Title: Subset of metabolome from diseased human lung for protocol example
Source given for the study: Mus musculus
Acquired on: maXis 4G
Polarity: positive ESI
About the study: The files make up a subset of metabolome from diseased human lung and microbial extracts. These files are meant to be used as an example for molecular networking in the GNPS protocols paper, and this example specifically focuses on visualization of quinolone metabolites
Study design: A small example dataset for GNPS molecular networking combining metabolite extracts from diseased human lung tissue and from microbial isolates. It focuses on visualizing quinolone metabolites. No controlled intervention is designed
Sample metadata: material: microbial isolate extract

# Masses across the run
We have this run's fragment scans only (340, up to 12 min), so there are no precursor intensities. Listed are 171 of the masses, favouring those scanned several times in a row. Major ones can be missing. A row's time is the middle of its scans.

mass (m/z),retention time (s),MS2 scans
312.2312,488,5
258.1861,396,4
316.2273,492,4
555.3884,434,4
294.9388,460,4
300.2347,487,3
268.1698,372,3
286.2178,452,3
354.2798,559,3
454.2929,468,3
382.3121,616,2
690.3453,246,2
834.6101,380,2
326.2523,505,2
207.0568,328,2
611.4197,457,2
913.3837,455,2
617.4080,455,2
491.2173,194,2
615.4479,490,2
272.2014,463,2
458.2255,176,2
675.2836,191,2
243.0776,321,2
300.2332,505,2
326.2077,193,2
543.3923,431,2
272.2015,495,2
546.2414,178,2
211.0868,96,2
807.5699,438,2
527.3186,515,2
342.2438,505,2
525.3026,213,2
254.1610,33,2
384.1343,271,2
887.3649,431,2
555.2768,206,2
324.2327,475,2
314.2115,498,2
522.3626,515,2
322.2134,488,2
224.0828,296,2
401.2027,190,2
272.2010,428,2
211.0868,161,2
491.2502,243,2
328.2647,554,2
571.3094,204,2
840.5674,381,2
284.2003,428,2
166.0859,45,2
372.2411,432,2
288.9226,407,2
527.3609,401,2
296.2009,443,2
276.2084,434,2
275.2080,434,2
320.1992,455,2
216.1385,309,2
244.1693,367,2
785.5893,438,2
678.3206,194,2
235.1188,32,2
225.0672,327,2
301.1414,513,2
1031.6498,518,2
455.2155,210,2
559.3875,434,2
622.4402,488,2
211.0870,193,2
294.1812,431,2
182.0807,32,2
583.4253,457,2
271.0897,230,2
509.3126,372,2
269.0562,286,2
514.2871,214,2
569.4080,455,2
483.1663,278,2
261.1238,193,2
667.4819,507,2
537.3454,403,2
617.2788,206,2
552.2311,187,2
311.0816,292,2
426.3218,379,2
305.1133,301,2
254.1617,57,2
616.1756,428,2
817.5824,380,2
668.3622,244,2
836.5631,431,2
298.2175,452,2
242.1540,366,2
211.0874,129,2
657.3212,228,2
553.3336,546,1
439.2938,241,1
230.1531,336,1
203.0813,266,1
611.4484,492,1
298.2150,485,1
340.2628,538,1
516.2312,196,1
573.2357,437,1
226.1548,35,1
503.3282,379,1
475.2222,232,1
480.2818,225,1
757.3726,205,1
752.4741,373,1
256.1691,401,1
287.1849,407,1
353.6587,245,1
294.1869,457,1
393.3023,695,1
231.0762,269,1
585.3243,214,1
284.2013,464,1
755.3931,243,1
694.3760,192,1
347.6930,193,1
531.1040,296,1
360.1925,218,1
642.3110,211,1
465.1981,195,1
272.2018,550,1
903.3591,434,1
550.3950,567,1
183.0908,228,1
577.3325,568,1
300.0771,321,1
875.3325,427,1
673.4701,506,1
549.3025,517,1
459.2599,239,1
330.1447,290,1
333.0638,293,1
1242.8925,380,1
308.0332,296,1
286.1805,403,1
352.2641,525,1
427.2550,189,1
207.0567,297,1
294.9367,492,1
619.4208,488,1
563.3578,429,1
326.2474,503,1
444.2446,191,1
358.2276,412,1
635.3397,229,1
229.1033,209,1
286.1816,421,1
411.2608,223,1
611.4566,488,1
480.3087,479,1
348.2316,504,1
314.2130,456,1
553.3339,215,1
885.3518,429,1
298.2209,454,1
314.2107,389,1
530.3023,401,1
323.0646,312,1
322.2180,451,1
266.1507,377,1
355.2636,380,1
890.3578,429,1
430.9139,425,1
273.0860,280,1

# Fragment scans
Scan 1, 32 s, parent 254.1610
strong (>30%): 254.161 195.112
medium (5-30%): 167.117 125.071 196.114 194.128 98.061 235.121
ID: Tentatively Verpacamide A, NC(N)=NCCCC1NC(=O)C2CCCN2C1=O or a related isomer (C11H19N5O2, [M+H]+). Class: Carboxylic acids and derivatives.
Annotated peaks: 98.061: C5H8NO+ | 125.071: C6H9N2O+ | 167.117: C9H15N2O+ (C2H5N3O lost) | 194.128: C10H16N3O+ (CH4N2O lost) | 195.112: C10H15N2O2+ (CH5N3 lost) | 254.161: C11H20N5O2+ precursor

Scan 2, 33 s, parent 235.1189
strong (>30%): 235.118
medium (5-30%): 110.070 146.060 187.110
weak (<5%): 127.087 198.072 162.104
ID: Tentatively Cyclo(his-pro), O=C1C(Cc2cnc[nH]2)N=C(O)C2CCCN12 (C11H14N4O2, [M+H]+).
Annotated peaks: 110.070: C5H8N3+ | 127.087: C6H11N2O+ | 146.060: C9H8NO+ (C2H7N3O lost) | 235.118: C11H15N4O2+ precursor
Chance of each structure for C11H14N4O2 [M+H]+: Cyclo(his-pro), O=C1C(Cc2cnc[nH]2)N=C(O)C2CCCN12, p=62% | not listed, p=38%

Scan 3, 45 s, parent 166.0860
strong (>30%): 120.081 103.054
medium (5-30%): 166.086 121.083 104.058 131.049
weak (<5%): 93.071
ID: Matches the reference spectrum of Phenylalanine. Formula C9H11NO2, ion [M+H]+, structure C(c1ccccc1)C(N)C(=O)O. Class: Organic acids and derivatives > Carboxylic acids and derivatives.
Annotated peaks: 93.071: C7H9+ (C2H3NO2 lost) | 103.054: C8H7+ (CH5NO2 lost) | 120.081: C8H10N+ (CH2O2 lost) | 131.049: C9H7O+ (H2O + NH3 lost) | 166.086: C9H12NO2+ precursor

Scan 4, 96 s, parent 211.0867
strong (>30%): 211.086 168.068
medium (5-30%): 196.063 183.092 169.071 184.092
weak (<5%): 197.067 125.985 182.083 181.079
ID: Neutral formula C13H10N2O ([M+H]+); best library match Pyocyanin, SMILES O=c1cccc2n(C)c3ccccc3nc1-2. (Organoheterocyclic compounds / Diazanaphthalenes).
Annotated peaks: 183.092: C12H11N2+ (CO lost) | 211.086: C13H11N2O+ precursor

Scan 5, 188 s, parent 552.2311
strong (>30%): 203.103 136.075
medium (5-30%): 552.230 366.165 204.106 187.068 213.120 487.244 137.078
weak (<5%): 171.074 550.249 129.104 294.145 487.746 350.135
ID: Tentatively CC(NC(=O)C(N)CC(=O)O)C(=O)NC(Cc1ccc(O)cc1)C(=O)N1CCCC1C(=O)NC(CO)C(=O)O or a related isomer (C24H33N5O10, [M+H]+). Class: Polypeptides.
Annotated peaks: 136.075: C8H10NO+ | 203.103: C8H15N2O4+ | 213.120: C5H17N4O5+ | 294.145: C14H20N3O4+ | 552.230: C24H34N5O10+ precursor

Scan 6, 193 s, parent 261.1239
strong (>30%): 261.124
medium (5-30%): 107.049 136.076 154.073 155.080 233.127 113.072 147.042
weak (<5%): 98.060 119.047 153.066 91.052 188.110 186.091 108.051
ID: C14H16N2O3, seen as [M+H]+. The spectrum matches cyclo(tyrosyl-prolyl), O=C1NC(Cc2ccc(O)cc2)C(=O)N2CCCC12 (MSI level 2). Compound class: Carboxylic acids and derivatives.
Annotated peaks: 98.060: C5H8NO+ | 107.049: C7H7O+ hydroxybenzyl | 113.072: C5H9N2O+ | 119.047: C8H7O+ | 136.076: C8H10NO+ tyrosine immonium | 147.042: C9H7O2+ | 153.066: C7H9N2O2+ from *C1NC(=O)C2CCCN2C1=O | 155.080: C7H11N2O2+ from *C1NC(=O)C2CCCN2C1=O | 233.127: C13H17N2O2+ (CO lost) | 261.124: C14H17N2O3+ precursor

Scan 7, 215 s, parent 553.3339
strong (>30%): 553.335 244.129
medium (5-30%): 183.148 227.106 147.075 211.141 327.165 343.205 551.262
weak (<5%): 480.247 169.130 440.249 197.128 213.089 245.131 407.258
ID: Tentatively CC(C)CC(N)C(=O)N1CCCC1C(=O)NC(C(=O)N1CCCC1C(=O)NC(CCC(N)=O)C(=O)O)C(C)C or a related isomer (C26H44N6O7, [M+H]+).
Annotated peaks: 147.075: C5H11N2O3+ | 183.148: C10H19N2O+ | 197.128: C10H17N2O2+ | 211.141: C6H19N4O4+ | 244.129: C10H18N3O4+ | 480.247: C22H34N5O7+ (C4H11N lost) | 553.335: C26H45N6O7+ precursor

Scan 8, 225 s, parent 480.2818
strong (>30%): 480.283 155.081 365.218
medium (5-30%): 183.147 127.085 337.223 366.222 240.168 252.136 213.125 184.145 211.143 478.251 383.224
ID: Tentatively CCC(C)C(NC(=O)C1CCCN1C(=O)CNC(=O)C1CCCN1)C(=O)N1CCCC1C(=O)O or a related isomer (C23H37N5O6, [M+H]+). Class: Polypeptides.
Annotated peaks: 155.081: C7H11N2O2+ | 211.143: C11H19N2O2+ | 337.223: C17H29N4O3+ | 365.218: C18H29N4O4+ | 383.224: C18H31N4O5+ (C5H7NO lost) | 480.283: C23H38N5O6+ precursor
Chance of each structure for C23H37N5O6 [M+H]+: CCC(C)C(NC(=O)C1CCCN1C(=O)CNC(=O)C1CCCN1)C(=O)N1CCCC1C(=O)O, p=35% | CC(C)CC(NC(=O)C1CCCN1C(=O)CNC(=O)C1CCCN1)C(=O)N1CCCC1C(=O)O (in silico), p=4% | not listed, p=61%

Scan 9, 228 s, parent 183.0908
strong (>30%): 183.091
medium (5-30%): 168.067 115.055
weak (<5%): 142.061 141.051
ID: Tentatively Harman, Cc1nccc2c1[nH]c1ccccc12 (C12H10N2, [M+H]+).
Annotated peaks: 115.055: C9H7+ (C3H4N2 lost) | 183.091: C12H11N2+ precursor
Chance of each structure for C12H10N2 [M+H]+: Harman, Cc1nccc2c1[nH]c1ccccc12, p=56% | not listed, p=44%

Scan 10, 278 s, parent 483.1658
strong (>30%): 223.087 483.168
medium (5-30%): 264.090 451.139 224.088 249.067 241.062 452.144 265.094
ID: Best structure, with high confidence: Cc1nc2ccc3ccc(CNc4ccc5c(c4)CN(C(CCC(=O)O)C(=O)O)C5=O)cc3c2c(=O)[nH]1 (C27H24N4O6, [M+H-H2O]+).
Annotated peaks: 223.087: C14H11N2O+ from *Cc1ccc2ccc3nc(C)[nH]c(=O)c3c2c1 | 451.139: C26H19N4O4+ (CH4O lost) | 483.168: C27H23N4O5+ precursor

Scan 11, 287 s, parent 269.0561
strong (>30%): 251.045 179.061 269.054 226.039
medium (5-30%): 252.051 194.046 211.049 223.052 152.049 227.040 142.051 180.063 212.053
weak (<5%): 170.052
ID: Tentatively Phenazine-1,6-dicarboxylic acid, O=C(O)c1cccc2nc3c(C(=O)O)cccc3nc12 (C14H8N2O4, [M+H]+). Class: Diazanaphthalenes.
Annotated peaks: 152.049: C11H6N+ | 179.061: C12H7N2+ (C2H2O4 lost) | 211.049: C12H7N2O2+ (C2H2O2 lost) | 223.052: C13H7N2O2+ (CH2O2 lost) | 269.054: C14H9N2O4+ precursor
Chance of each structure for C14H8N2O4 [M+H]+: Phenazine-1,6-dicarboxylic acid, O=C(O)c1cccc2nc3c(C(=O)O)cccc3nc12, p=66% | 6-formyloxyphenazine-1-carboxylic acid, O=COc1cccc2nc3c(C(=O)O)cccc3nc12, p=3% | not listed, p=31%

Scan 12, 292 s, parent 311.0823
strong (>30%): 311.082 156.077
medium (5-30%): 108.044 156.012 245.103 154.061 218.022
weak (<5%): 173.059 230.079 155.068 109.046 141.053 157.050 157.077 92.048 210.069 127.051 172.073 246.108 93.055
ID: [M+H]+ of C12H14N4O4S, probably Sulfadimethoxine, COc1cc(NS(=O)(=O)c2ccc(N)cc2)nc(OC)n1. Class: Benzene and substituted derivatives.
Annotated peaks: 92.048: C6H6N+ from *c1ccc(N)cc1 | 108.044: C6H6NO+ | 154.061: C6H8N3O2+ from *Nc1cc(OC)nc(OC)n1 | 156.012: C6H6NO2S+ from *S(=O)(=O)c1ccc(N)cc1 | 156.077: C6H10N3O2+ from *Nc1cc(OC)nc(OC)n1 | 157.077: C10H9N2+ | 210.069: C9H12N3OS+ | 218.022: C6H8N3O4S+ from *S(=O)(=O)Nc1cc(OC)nc(OC)n1 | 245.103: C12H13N4O2+ (H2O2S lost) | 311.082: C12H15N4O4S+ precursor
Chance of each structure for C12H14N4O4S [M+H]+: Sulfadimethoxine, COc1cc(NS(=O)(=O)c2ccc(N)cc2)nc(OC)n1, p=78% | sulphamoprine, COc1cc(OC)nc(NS(=O)(=O)c2ccc(N)cc2)n1, p=9% | Sulfadoxine, COc1ncnc(NS(=O)(=O)c2ccc(N)cc2)c1OC, p=5% | not listed, p=8%

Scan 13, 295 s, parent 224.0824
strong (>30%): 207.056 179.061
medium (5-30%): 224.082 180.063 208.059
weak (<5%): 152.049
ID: Level 2: phenazine-1-carboxamide | C13H9N3O | [M+H]+ | NC(=O)c1cccc2nc3ccccc3nc12. Compound class: Organoheterocyclic compounds / Diazanaphthalenes.
Annotated peaks: 152.049: C11H6N+ (C2H4N2O lost) | 179.061: C12H7N2+ (CH3NO lost) | 207.056: C13H7N2O+ (NH3 lost) | 224.082: C13H10N3O+ precursor

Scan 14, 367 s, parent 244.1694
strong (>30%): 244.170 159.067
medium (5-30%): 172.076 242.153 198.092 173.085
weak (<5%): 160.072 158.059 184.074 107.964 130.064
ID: Best structure, with high confidence: HHQ, CCCCCCCc1cc(=O)c2ccccc2[nH]1 (C16H21NO, [M+H]+). Class: Quinolines and derivatives.
Annotated peaks: 130.064: C9H8N+ | 158.059: C10H8NO+ from *Cc1cc(=O)c2ccccc2[nH]1 | 172.076: C11H10NO+ from *CCc1cc(=O)c2ccccc2[nH]1 | 244.170: C16H22NO+ precursor
Chance of each structure for C16H21NO [M+H]+: HHQ, CCCCCCCc1cc(=O)c2ccccc2[nH]1, p=96% | not listed, p=4%

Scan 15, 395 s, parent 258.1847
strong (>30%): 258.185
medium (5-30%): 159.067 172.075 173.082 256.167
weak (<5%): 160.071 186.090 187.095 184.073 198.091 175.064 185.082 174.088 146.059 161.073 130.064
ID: Tentatively 2-n-octyl-4-hydroxyquinoline, CCCCCCCCc1cc(=O)c2ccccc2[nH]1 (C17H23NO, [M+H]+). Class: Quinolines and derivatives.
Annotated peaks: 172.075: C11H10NO+ (C6H14 lost) | 186.090: C12H12NO+ (C5H12 lost) | 258.185: C17H24NO+ precursor
Chance of each structure for C17H23NO [M+H]+: 2-n-octyl-4-hydroxyquinoline, CCCCCCCCc1cc(=O)c2ccccc2[nH]1, p=63% | 2-(6-methylheptyl)-1H-quinolin-4-one, CC(C)CCCCCc1cc(=O)c2ccccc2[nH]1, p=5% | 2-(4-methylheptyl)-1H-quinolin-4-one, CCCC(C)CCCc1cc(=O)c2ccccc2[nH]1, p=4% | not listed, p=28%

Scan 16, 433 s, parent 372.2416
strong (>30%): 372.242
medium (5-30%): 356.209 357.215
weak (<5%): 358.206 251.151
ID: [M]+ of C25H30N3, probably Gentian violet cation, CN(C)c1ccc(C(=C2C=CC(=[N+](C)C)C=C2)c2ccc(N(C)C)cc2)cc1. Class: Benzene and substituted derivatives.
Annotated peaks: 251.151: C17H19N2+ | 356.209: C24H26N3+ (CH4 lost) | 372.242: C25H30N3+ precursor
Chance of each structure: Gentian violet cation, CN(C)c1ccc(C(=C2C=CC(=[N+](C)C)C=C2)c2ccc(N(C)C)cc2)cc1 as [M]+, p=88% | methylrosaniline, CN(C)c1ccc(C(O)(c2ccc(N(C)C)cc2)c2ccc(N(C)C)cc2)cc1 as [M+H-H2O]+, p=4% | not listed, p=8%

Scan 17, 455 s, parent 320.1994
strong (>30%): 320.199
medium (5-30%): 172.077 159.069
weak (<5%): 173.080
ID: Tentatively CCCCCCCCC=CCc1cc(=O)c2ccccc2[nH]1 or a related isomer (C20H27NO, [M+Na]+). Class: Quinolines and derivatives. This ion alone may not settle the call.
Annotated peaks: 172.077: C11H10NO+ | 320.199: C20H27NNaO+ precursor

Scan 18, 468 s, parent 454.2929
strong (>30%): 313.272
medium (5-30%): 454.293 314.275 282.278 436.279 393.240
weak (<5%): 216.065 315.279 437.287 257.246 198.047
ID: Lipid: LPE 16:0 (C21H44NO7P, [M+H]+).
Annotated peaks: 282.278: C18H36NO+ | 313.272: C19H37O3+ | 393.240: C19H38O6P+ (C2H7NO lost) | 436.279: C21H43NO6P+ (H2O lost) | 454.293: C21H45NO7P+ precursor

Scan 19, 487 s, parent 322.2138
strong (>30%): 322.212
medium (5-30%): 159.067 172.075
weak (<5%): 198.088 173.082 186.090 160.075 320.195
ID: Tentatively 2-Undecyl-4(1H)-quinolinone, CCCCCCCCCCCc1cc(=O)c2ccccc2[nH]1 or a related isomer (C20H29NO, [M+Na]+).
Annotated peaks: 160.075: C10H10NO+ | 172.075: C11H10NO+ | 198.088: C11H13NNaO+ | 322.212: C20H29NNaO+ precursor

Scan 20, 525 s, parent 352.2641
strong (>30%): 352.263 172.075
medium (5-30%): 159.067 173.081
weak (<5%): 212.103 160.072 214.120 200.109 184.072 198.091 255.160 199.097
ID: Tentatively 2-pentadeca-6,9-dienyl-1H-quinolin-4-one, CCCCCC=CCC=CCCCCCc1cc(=O)c2ccccc2[nH]1 or a related isomer (C24H33NO, [M+H]+). Class: Quinolines and derivatives.
Annotated peaks: 172.075: C11H10NO+ | 198.091: C13H12NO+ | 214.120: C14H16NO+ | 352.263: C24H34NO+ precursor

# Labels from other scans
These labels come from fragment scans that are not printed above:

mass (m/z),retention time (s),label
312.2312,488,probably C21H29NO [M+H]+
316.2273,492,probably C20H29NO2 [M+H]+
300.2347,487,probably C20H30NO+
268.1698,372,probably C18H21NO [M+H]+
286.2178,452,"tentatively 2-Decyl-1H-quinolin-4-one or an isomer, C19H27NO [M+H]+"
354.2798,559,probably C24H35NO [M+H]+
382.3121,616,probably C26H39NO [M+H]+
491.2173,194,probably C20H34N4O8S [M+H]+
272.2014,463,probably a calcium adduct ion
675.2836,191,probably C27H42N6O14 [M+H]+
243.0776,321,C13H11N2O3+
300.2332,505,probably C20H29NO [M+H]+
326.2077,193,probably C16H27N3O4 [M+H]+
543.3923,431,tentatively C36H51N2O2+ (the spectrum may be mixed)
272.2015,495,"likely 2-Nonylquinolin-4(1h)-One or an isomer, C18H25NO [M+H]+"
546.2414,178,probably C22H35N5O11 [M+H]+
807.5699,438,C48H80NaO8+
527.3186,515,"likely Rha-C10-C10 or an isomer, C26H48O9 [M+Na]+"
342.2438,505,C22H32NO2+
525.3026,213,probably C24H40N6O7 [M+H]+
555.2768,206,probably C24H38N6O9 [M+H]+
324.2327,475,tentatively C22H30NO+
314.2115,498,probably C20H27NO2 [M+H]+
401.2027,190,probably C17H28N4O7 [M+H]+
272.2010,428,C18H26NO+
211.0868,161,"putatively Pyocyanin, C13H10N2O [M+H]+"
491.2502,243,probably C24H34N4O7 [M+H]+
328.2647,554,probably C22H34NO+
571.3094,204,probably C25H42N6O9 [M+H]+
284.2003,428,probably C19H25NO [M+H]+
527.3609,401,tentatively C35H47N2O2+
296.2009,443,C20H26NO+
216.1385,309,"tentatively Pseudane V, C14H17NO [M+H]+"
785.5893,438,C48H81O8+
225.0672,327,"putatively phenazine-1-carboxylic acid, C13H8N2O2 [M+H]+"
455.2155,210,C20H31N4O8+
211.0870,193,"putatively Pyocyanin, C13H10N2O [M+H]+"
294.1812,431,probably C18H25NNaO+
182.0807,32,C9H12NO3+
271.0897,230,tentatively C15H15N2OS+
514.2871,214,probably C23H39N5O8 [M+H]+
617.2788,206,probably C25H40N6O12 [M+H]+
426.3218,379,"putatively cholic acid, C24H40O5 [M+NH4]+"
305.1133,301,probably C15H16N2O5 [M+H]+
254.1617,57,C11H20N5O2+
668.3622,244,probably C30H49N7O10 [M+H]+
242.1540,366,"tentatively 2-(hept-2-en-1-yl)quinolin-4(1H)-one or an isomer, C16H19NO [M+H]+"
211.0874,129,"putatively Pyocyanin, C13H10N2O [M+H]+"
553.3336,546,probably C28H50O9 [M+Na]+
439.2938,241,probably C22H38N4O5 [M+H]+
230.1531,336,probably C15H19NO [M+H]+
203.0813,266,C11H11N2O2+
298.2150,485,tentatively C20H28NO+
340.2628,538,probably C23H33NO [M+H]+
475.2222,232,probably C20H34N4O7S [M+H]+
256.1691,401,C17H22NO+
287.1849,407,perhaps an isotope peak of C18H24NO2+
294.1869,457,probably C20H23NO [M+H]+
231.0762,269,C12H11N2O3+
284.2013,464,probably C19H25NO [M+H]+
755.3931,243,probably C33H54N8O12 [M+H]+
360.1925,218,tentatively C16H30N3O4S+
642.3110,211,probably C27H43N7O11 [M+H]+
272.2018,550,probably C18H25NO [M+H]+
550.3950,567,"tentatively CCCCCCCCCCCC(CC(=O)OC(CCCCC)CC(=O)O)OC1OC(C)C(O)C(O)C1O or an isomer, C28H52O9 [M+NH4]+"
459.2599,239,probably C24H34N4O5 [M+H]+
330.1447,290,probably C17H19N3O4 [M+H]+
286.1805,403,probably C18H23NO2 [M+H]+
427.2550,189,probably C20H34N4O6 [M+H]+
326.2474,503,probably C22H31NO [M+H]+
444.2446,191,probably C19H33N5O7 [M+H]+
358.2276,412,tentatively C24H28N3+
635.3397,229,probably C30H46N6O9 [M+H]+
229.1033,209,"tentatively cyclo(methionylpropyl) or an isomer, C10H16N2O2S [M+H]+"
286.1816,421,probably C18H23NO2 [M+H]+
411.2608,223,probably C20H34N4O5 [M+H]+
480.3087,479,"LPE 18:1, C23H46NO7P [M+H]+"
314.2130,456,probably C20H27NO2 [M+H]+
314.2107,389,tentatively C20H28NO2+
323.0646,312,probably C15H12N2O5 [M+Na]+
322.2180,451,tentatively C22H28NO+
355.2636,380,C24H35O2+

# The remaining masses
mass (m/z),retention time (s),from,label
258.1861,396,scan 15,"tentatively 2-n-octyl-4-hydroxyquinoline, C17H23NO [M+H]+"
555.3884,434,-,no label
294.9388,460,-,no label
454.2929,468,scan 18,"LPE 16:0, C21H44NO7P [M+H]+"
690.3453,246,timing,probably [M+Na]+ of the molecule that gives 668.3622 (C30H49N7O10)
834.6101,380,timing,probably [2M+NH4]+ of the molecule that gives 426.3218 (putatively cholic acid)
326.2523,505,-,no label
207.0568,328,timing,probably [M+H-H2O]+ of the molecule that gives 225.0672 (putatively phenazine-1-carboxylic acid)
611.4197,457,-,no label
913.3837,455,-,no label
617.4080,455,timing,probably [2M+Na]+ of the molecule that gives 320.1992 (tentatively CCCCCCCCC=CCc1cc(=O)c2ccccc2[nH]1 or an isomer)
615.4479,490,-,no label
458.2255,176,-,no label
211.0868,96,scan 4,"putatively Pyocyanin, C13H10N2O [M+H]+"
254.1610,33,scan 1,"tentatively Verpacamide A or an isomer, C11H19N5O2 [M+H]+"
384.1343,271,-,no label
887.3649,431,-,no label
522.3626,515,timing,probably [M+NH4]+ of the molecule that gives 527.3186 (likely Rha-C10-C10 or an isomer)
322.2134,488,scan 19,"tentatively 2-Undecyl-4(1H)-quinolinone or an isomer, C20H29NO [M+Na]+"
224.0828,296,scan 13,"putatively phenazine-1-carboxamide, C13H9N3O [M+H]+"
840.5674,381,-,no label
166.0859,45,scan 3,"putatively Phenylalanine, C9H11NO2 [M+H]+"
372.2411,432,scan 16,"likely Gentian violet cation, C25H30N3 [M]+, usually a lab contaminant"
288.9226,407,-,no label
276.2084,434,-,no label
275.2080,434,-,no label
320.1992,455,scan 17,"tentatively CCCCCCCCC=CCc1cc(=O)c2ccccc2[nH]1 or an isomer, C20H27NO [M+Na]+"
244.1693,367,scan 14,"HHQ, C16H21NO [M+H]+"
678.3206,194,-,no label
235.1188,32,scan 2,"tentatively Cyclo(his-pro), C11H14N4O2 [M+H]+"
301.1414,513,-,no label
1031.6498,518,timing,probably [2M+Na]+ of the molecule that gives 527.3186 (likely Rha-C10-C10 or an isomer)
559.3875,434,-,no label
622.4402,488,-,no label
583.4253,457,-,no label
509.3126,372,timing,probably [2M+Na]+ of the molecule that gives 244.1693 (HHQ)
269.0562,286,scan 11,"tentatively Phenazine-1,6-dicarboxylic acid, C14H8N2O4 [M+H]+"
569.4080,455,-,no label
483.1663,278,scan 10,"Cc1nc2ccc3ccc(CNc4ccc5c(c4)CN(C(CCC(=O)O)C(=O)O)C5=O)cc3c2c(=O)[nH]1, C27H24N4O6 [M+H-H2O]+"
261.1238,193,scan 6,"putatively cyclo(tyrosyl-prolyl), C14H16N2O3 [M+H]+"
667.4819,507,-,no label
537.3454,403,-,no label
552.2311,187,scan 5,"tentatively CC(NC(=O)C(N)CC(=O)O)C(=O)NC(Cc1ccc(O)cc1)C(=O)N1CCCC1C(=O)NC(CO)C(=O)O or an isomer, C24H33N5O10 [M+H]+"
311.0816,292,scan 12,"likely Sulfadimethoxine, C12H14N4O4S [M+H]+, often an added standard"
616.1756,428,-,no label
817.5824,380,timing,probably [2M+H]+ of the molecule that gives 426.3218 (putatively cholic acid)
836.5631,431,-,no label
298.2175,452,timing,probably [M+H]+ of the molecule that gives 320.1992 (tentatively CCCCCCCCC=CCc1cc(=O)c2ccccc2[nH]1 or an isomer)
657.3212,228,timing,probably [M+Na]+ of the molecule that gives 635.3397 (C30H46N6O9)
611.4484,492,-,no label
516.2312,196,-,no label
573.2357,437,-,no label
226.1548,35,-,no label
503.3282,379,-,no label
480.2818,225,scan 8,"tentatively CCC(C)C(NC(=O)C1CCCN1C(=O)CNC(=O)C1CCCN1)C(=O)N1CCCC1C(=O)O or an isomer, C23H37N5O6 [M+H]+"
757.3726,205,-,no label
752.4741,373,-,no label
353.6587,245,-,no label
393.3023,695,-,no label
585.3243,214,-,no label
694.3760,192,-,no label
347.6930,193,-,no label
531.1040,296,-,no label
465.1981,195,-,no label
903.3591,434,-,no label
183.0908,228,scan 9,"tentatively Harman, C12H10N2 [M+H]+"
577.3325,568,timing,probably [M+2Na-H]+ of the molecule that gives 550.3950 (C28H52O9)
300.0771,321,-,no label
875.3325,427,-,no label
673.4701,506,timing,probably [2M+Na]+ of the molecule that gives 326.2474 (C22H31NO)
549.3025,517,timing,probably [M+2Na-H]+ of the molecule that gives 527.3186 (likely Rha-C10-C10 or an isomer)
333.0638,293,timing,"probably [M+Na]+ of the molecule that gives 311.0816 (likely Sulfadimethoxine), often an added standard"
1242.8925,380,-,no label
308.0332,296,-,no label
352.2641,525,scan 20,"tentatively 2-pentadeca-6,9-dienyl-1H-quinolin-4-one or an isomer, C24H33NO [M+H]+"
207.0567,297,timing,probably [M+H-NH3]+ of the molecule that gives 224.0828 (putatively phenazine-1-carboxamide)
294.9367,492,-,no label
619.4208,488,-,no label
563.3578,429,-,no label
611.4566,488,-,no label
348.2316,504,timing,probably [M+Na]+ of the molecule that gives 326.2474 (C22H31NO)
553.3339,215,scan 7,"tentatively CC(C)CC(N)C(=O)N1CCCC1C(=O)NC(C(=O)N1CCCC1C(=O)NC(CCC(N)=O)C(=O)O)C(C)C or an isomer, C26H44N6O7 [M+H]+"
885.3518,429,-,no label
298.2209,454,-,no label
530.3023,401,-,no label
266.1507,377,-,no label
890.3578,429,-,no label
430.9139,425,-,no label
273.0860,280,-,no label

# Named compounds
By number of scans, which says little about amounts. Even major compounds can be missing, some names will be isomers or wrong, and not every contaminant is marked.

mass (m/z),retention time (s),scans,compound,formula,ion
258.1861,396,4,tentatively 2-n-octyl-4-hydroxyquinoline,C17H23NO,[M+H]+
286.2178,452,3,tentatively 2-Decyl-1H-quinolin-4-one or an isomer,C19H27NO,[M+H]+
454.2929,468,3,LPE 16:0,C21H44NO7P,[M+H]+
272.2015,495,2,likely 2-Nonylquinolin-4(1h)-One or an isomer,C18H25NO,[M+H]+
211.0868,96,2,putatively Pyocyanin,C13H10N2O,[M+H]+
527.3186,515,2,likely Rha-C10-C10 or an isomer,C26H48O9,[M+Na]+
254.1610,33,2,tentatively Verpacamide A or an isomer,C11H19N5O2,[M+H]+
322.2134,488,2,tentatively 2-Undecyl-4(1H)-quinolinone or an isomer,C20H29NO,[M+Na]+
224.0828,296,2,putatively phenazine-1-carboxamide,C13H9N3O,[M+H]+
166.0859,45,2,putatively Phenylalanine,C9H11NO2,[M+H]+
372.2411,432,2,"likely Gentian violet cation, usually a lab contaminant",C25H30N3,[M]+
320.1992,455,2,tentatively CCCCCCCCC=CCc1cc(=O)c2ccccc2[nH]1 or an isomer,C20H27NO,[M+Na]+
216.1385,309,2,tentatively Pseudane V,C14H17NO,[M+H]+
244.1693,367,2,HHQ,C16H21NO,[M+H]+
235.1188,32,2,tentatively Cyclo(his-pro),C11H14N4O2,[M+H]+
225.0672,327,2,putatively phenazine-1-carboxylic acid,C13H8N2O2,[M+H]+
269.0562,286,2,"tentatively Phenazine-1,6-dicarboxylic acid",C14H8N2O4,[M+H]+
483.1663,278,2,Cc1nc2ccc3ccc(CNc4ccc5c(c4)CN(C(CCC(=O)O)C(=O)O)C5=O)cc3c2c(=O)[nH]1,C27H24N4O6,[M+H-H2O]+
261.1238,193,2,putatively cyclo(tyrosyl-prolyl),C14H16N2O3,[M+H]+
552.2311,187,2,tentatively CC(NC(=O)C(N)CC(=O)O)C(=O)NC(Cc1ccc(O)cc1)C(=O)N1CCCC1C(=O)NC(CO)C(=O)O or an isomer,C24H33N5O10,[M+H]+
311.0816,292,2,"likely Sulfadimethoxine, often an added standard",C12H14N4O4S,[M+H]+
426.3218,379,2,putatively cholic acid,C24H40O5,[M+NH4]+
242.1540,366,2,tentatively 2-(hept-2-en-1-yl)quinolin-4(1H)-one or an isomer,C16H19NO,[M+H]+
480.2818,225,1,tentatively CCC(C)C(NC(=O)C1CCCN1C(=O)CNC(=O)C1CCCN1)C(=O)N1CCCC1C(=O)O or an isomer,C23H37N5O6,[M+H]+
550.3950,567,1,tentatively CCCCCCCCCCCC(CC(=O)OC(CCCCC)CC(=O)O)OC1OC(C)C(O)C(O)C1O or an isomer,C28H52O9,[M+NH4]+
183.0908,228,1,tentatively Harman,C12H10N2,[M+H]+
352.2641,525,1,"tentatively 2-pentadeca-6,9-dienyl-1H-quinolin-4-one or an isomer",C24H33NO,[M+H]+
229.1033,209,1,tentatively cyclo(methionylpropyl) or an isomer,C10H16N2O2S,[M+H]+
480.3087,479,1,LPE 18:1,C23H46NO7P,[M+H]+
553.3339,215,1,tentatively CC(C)CC(N)C(=O)N1CCCC1C(=O)NC(C(=O)N1CCCC1C(=O)NC(CCC(N)=O)C(=O)O)C(C)C or an isomer,C26H44N6O7,[M+H]+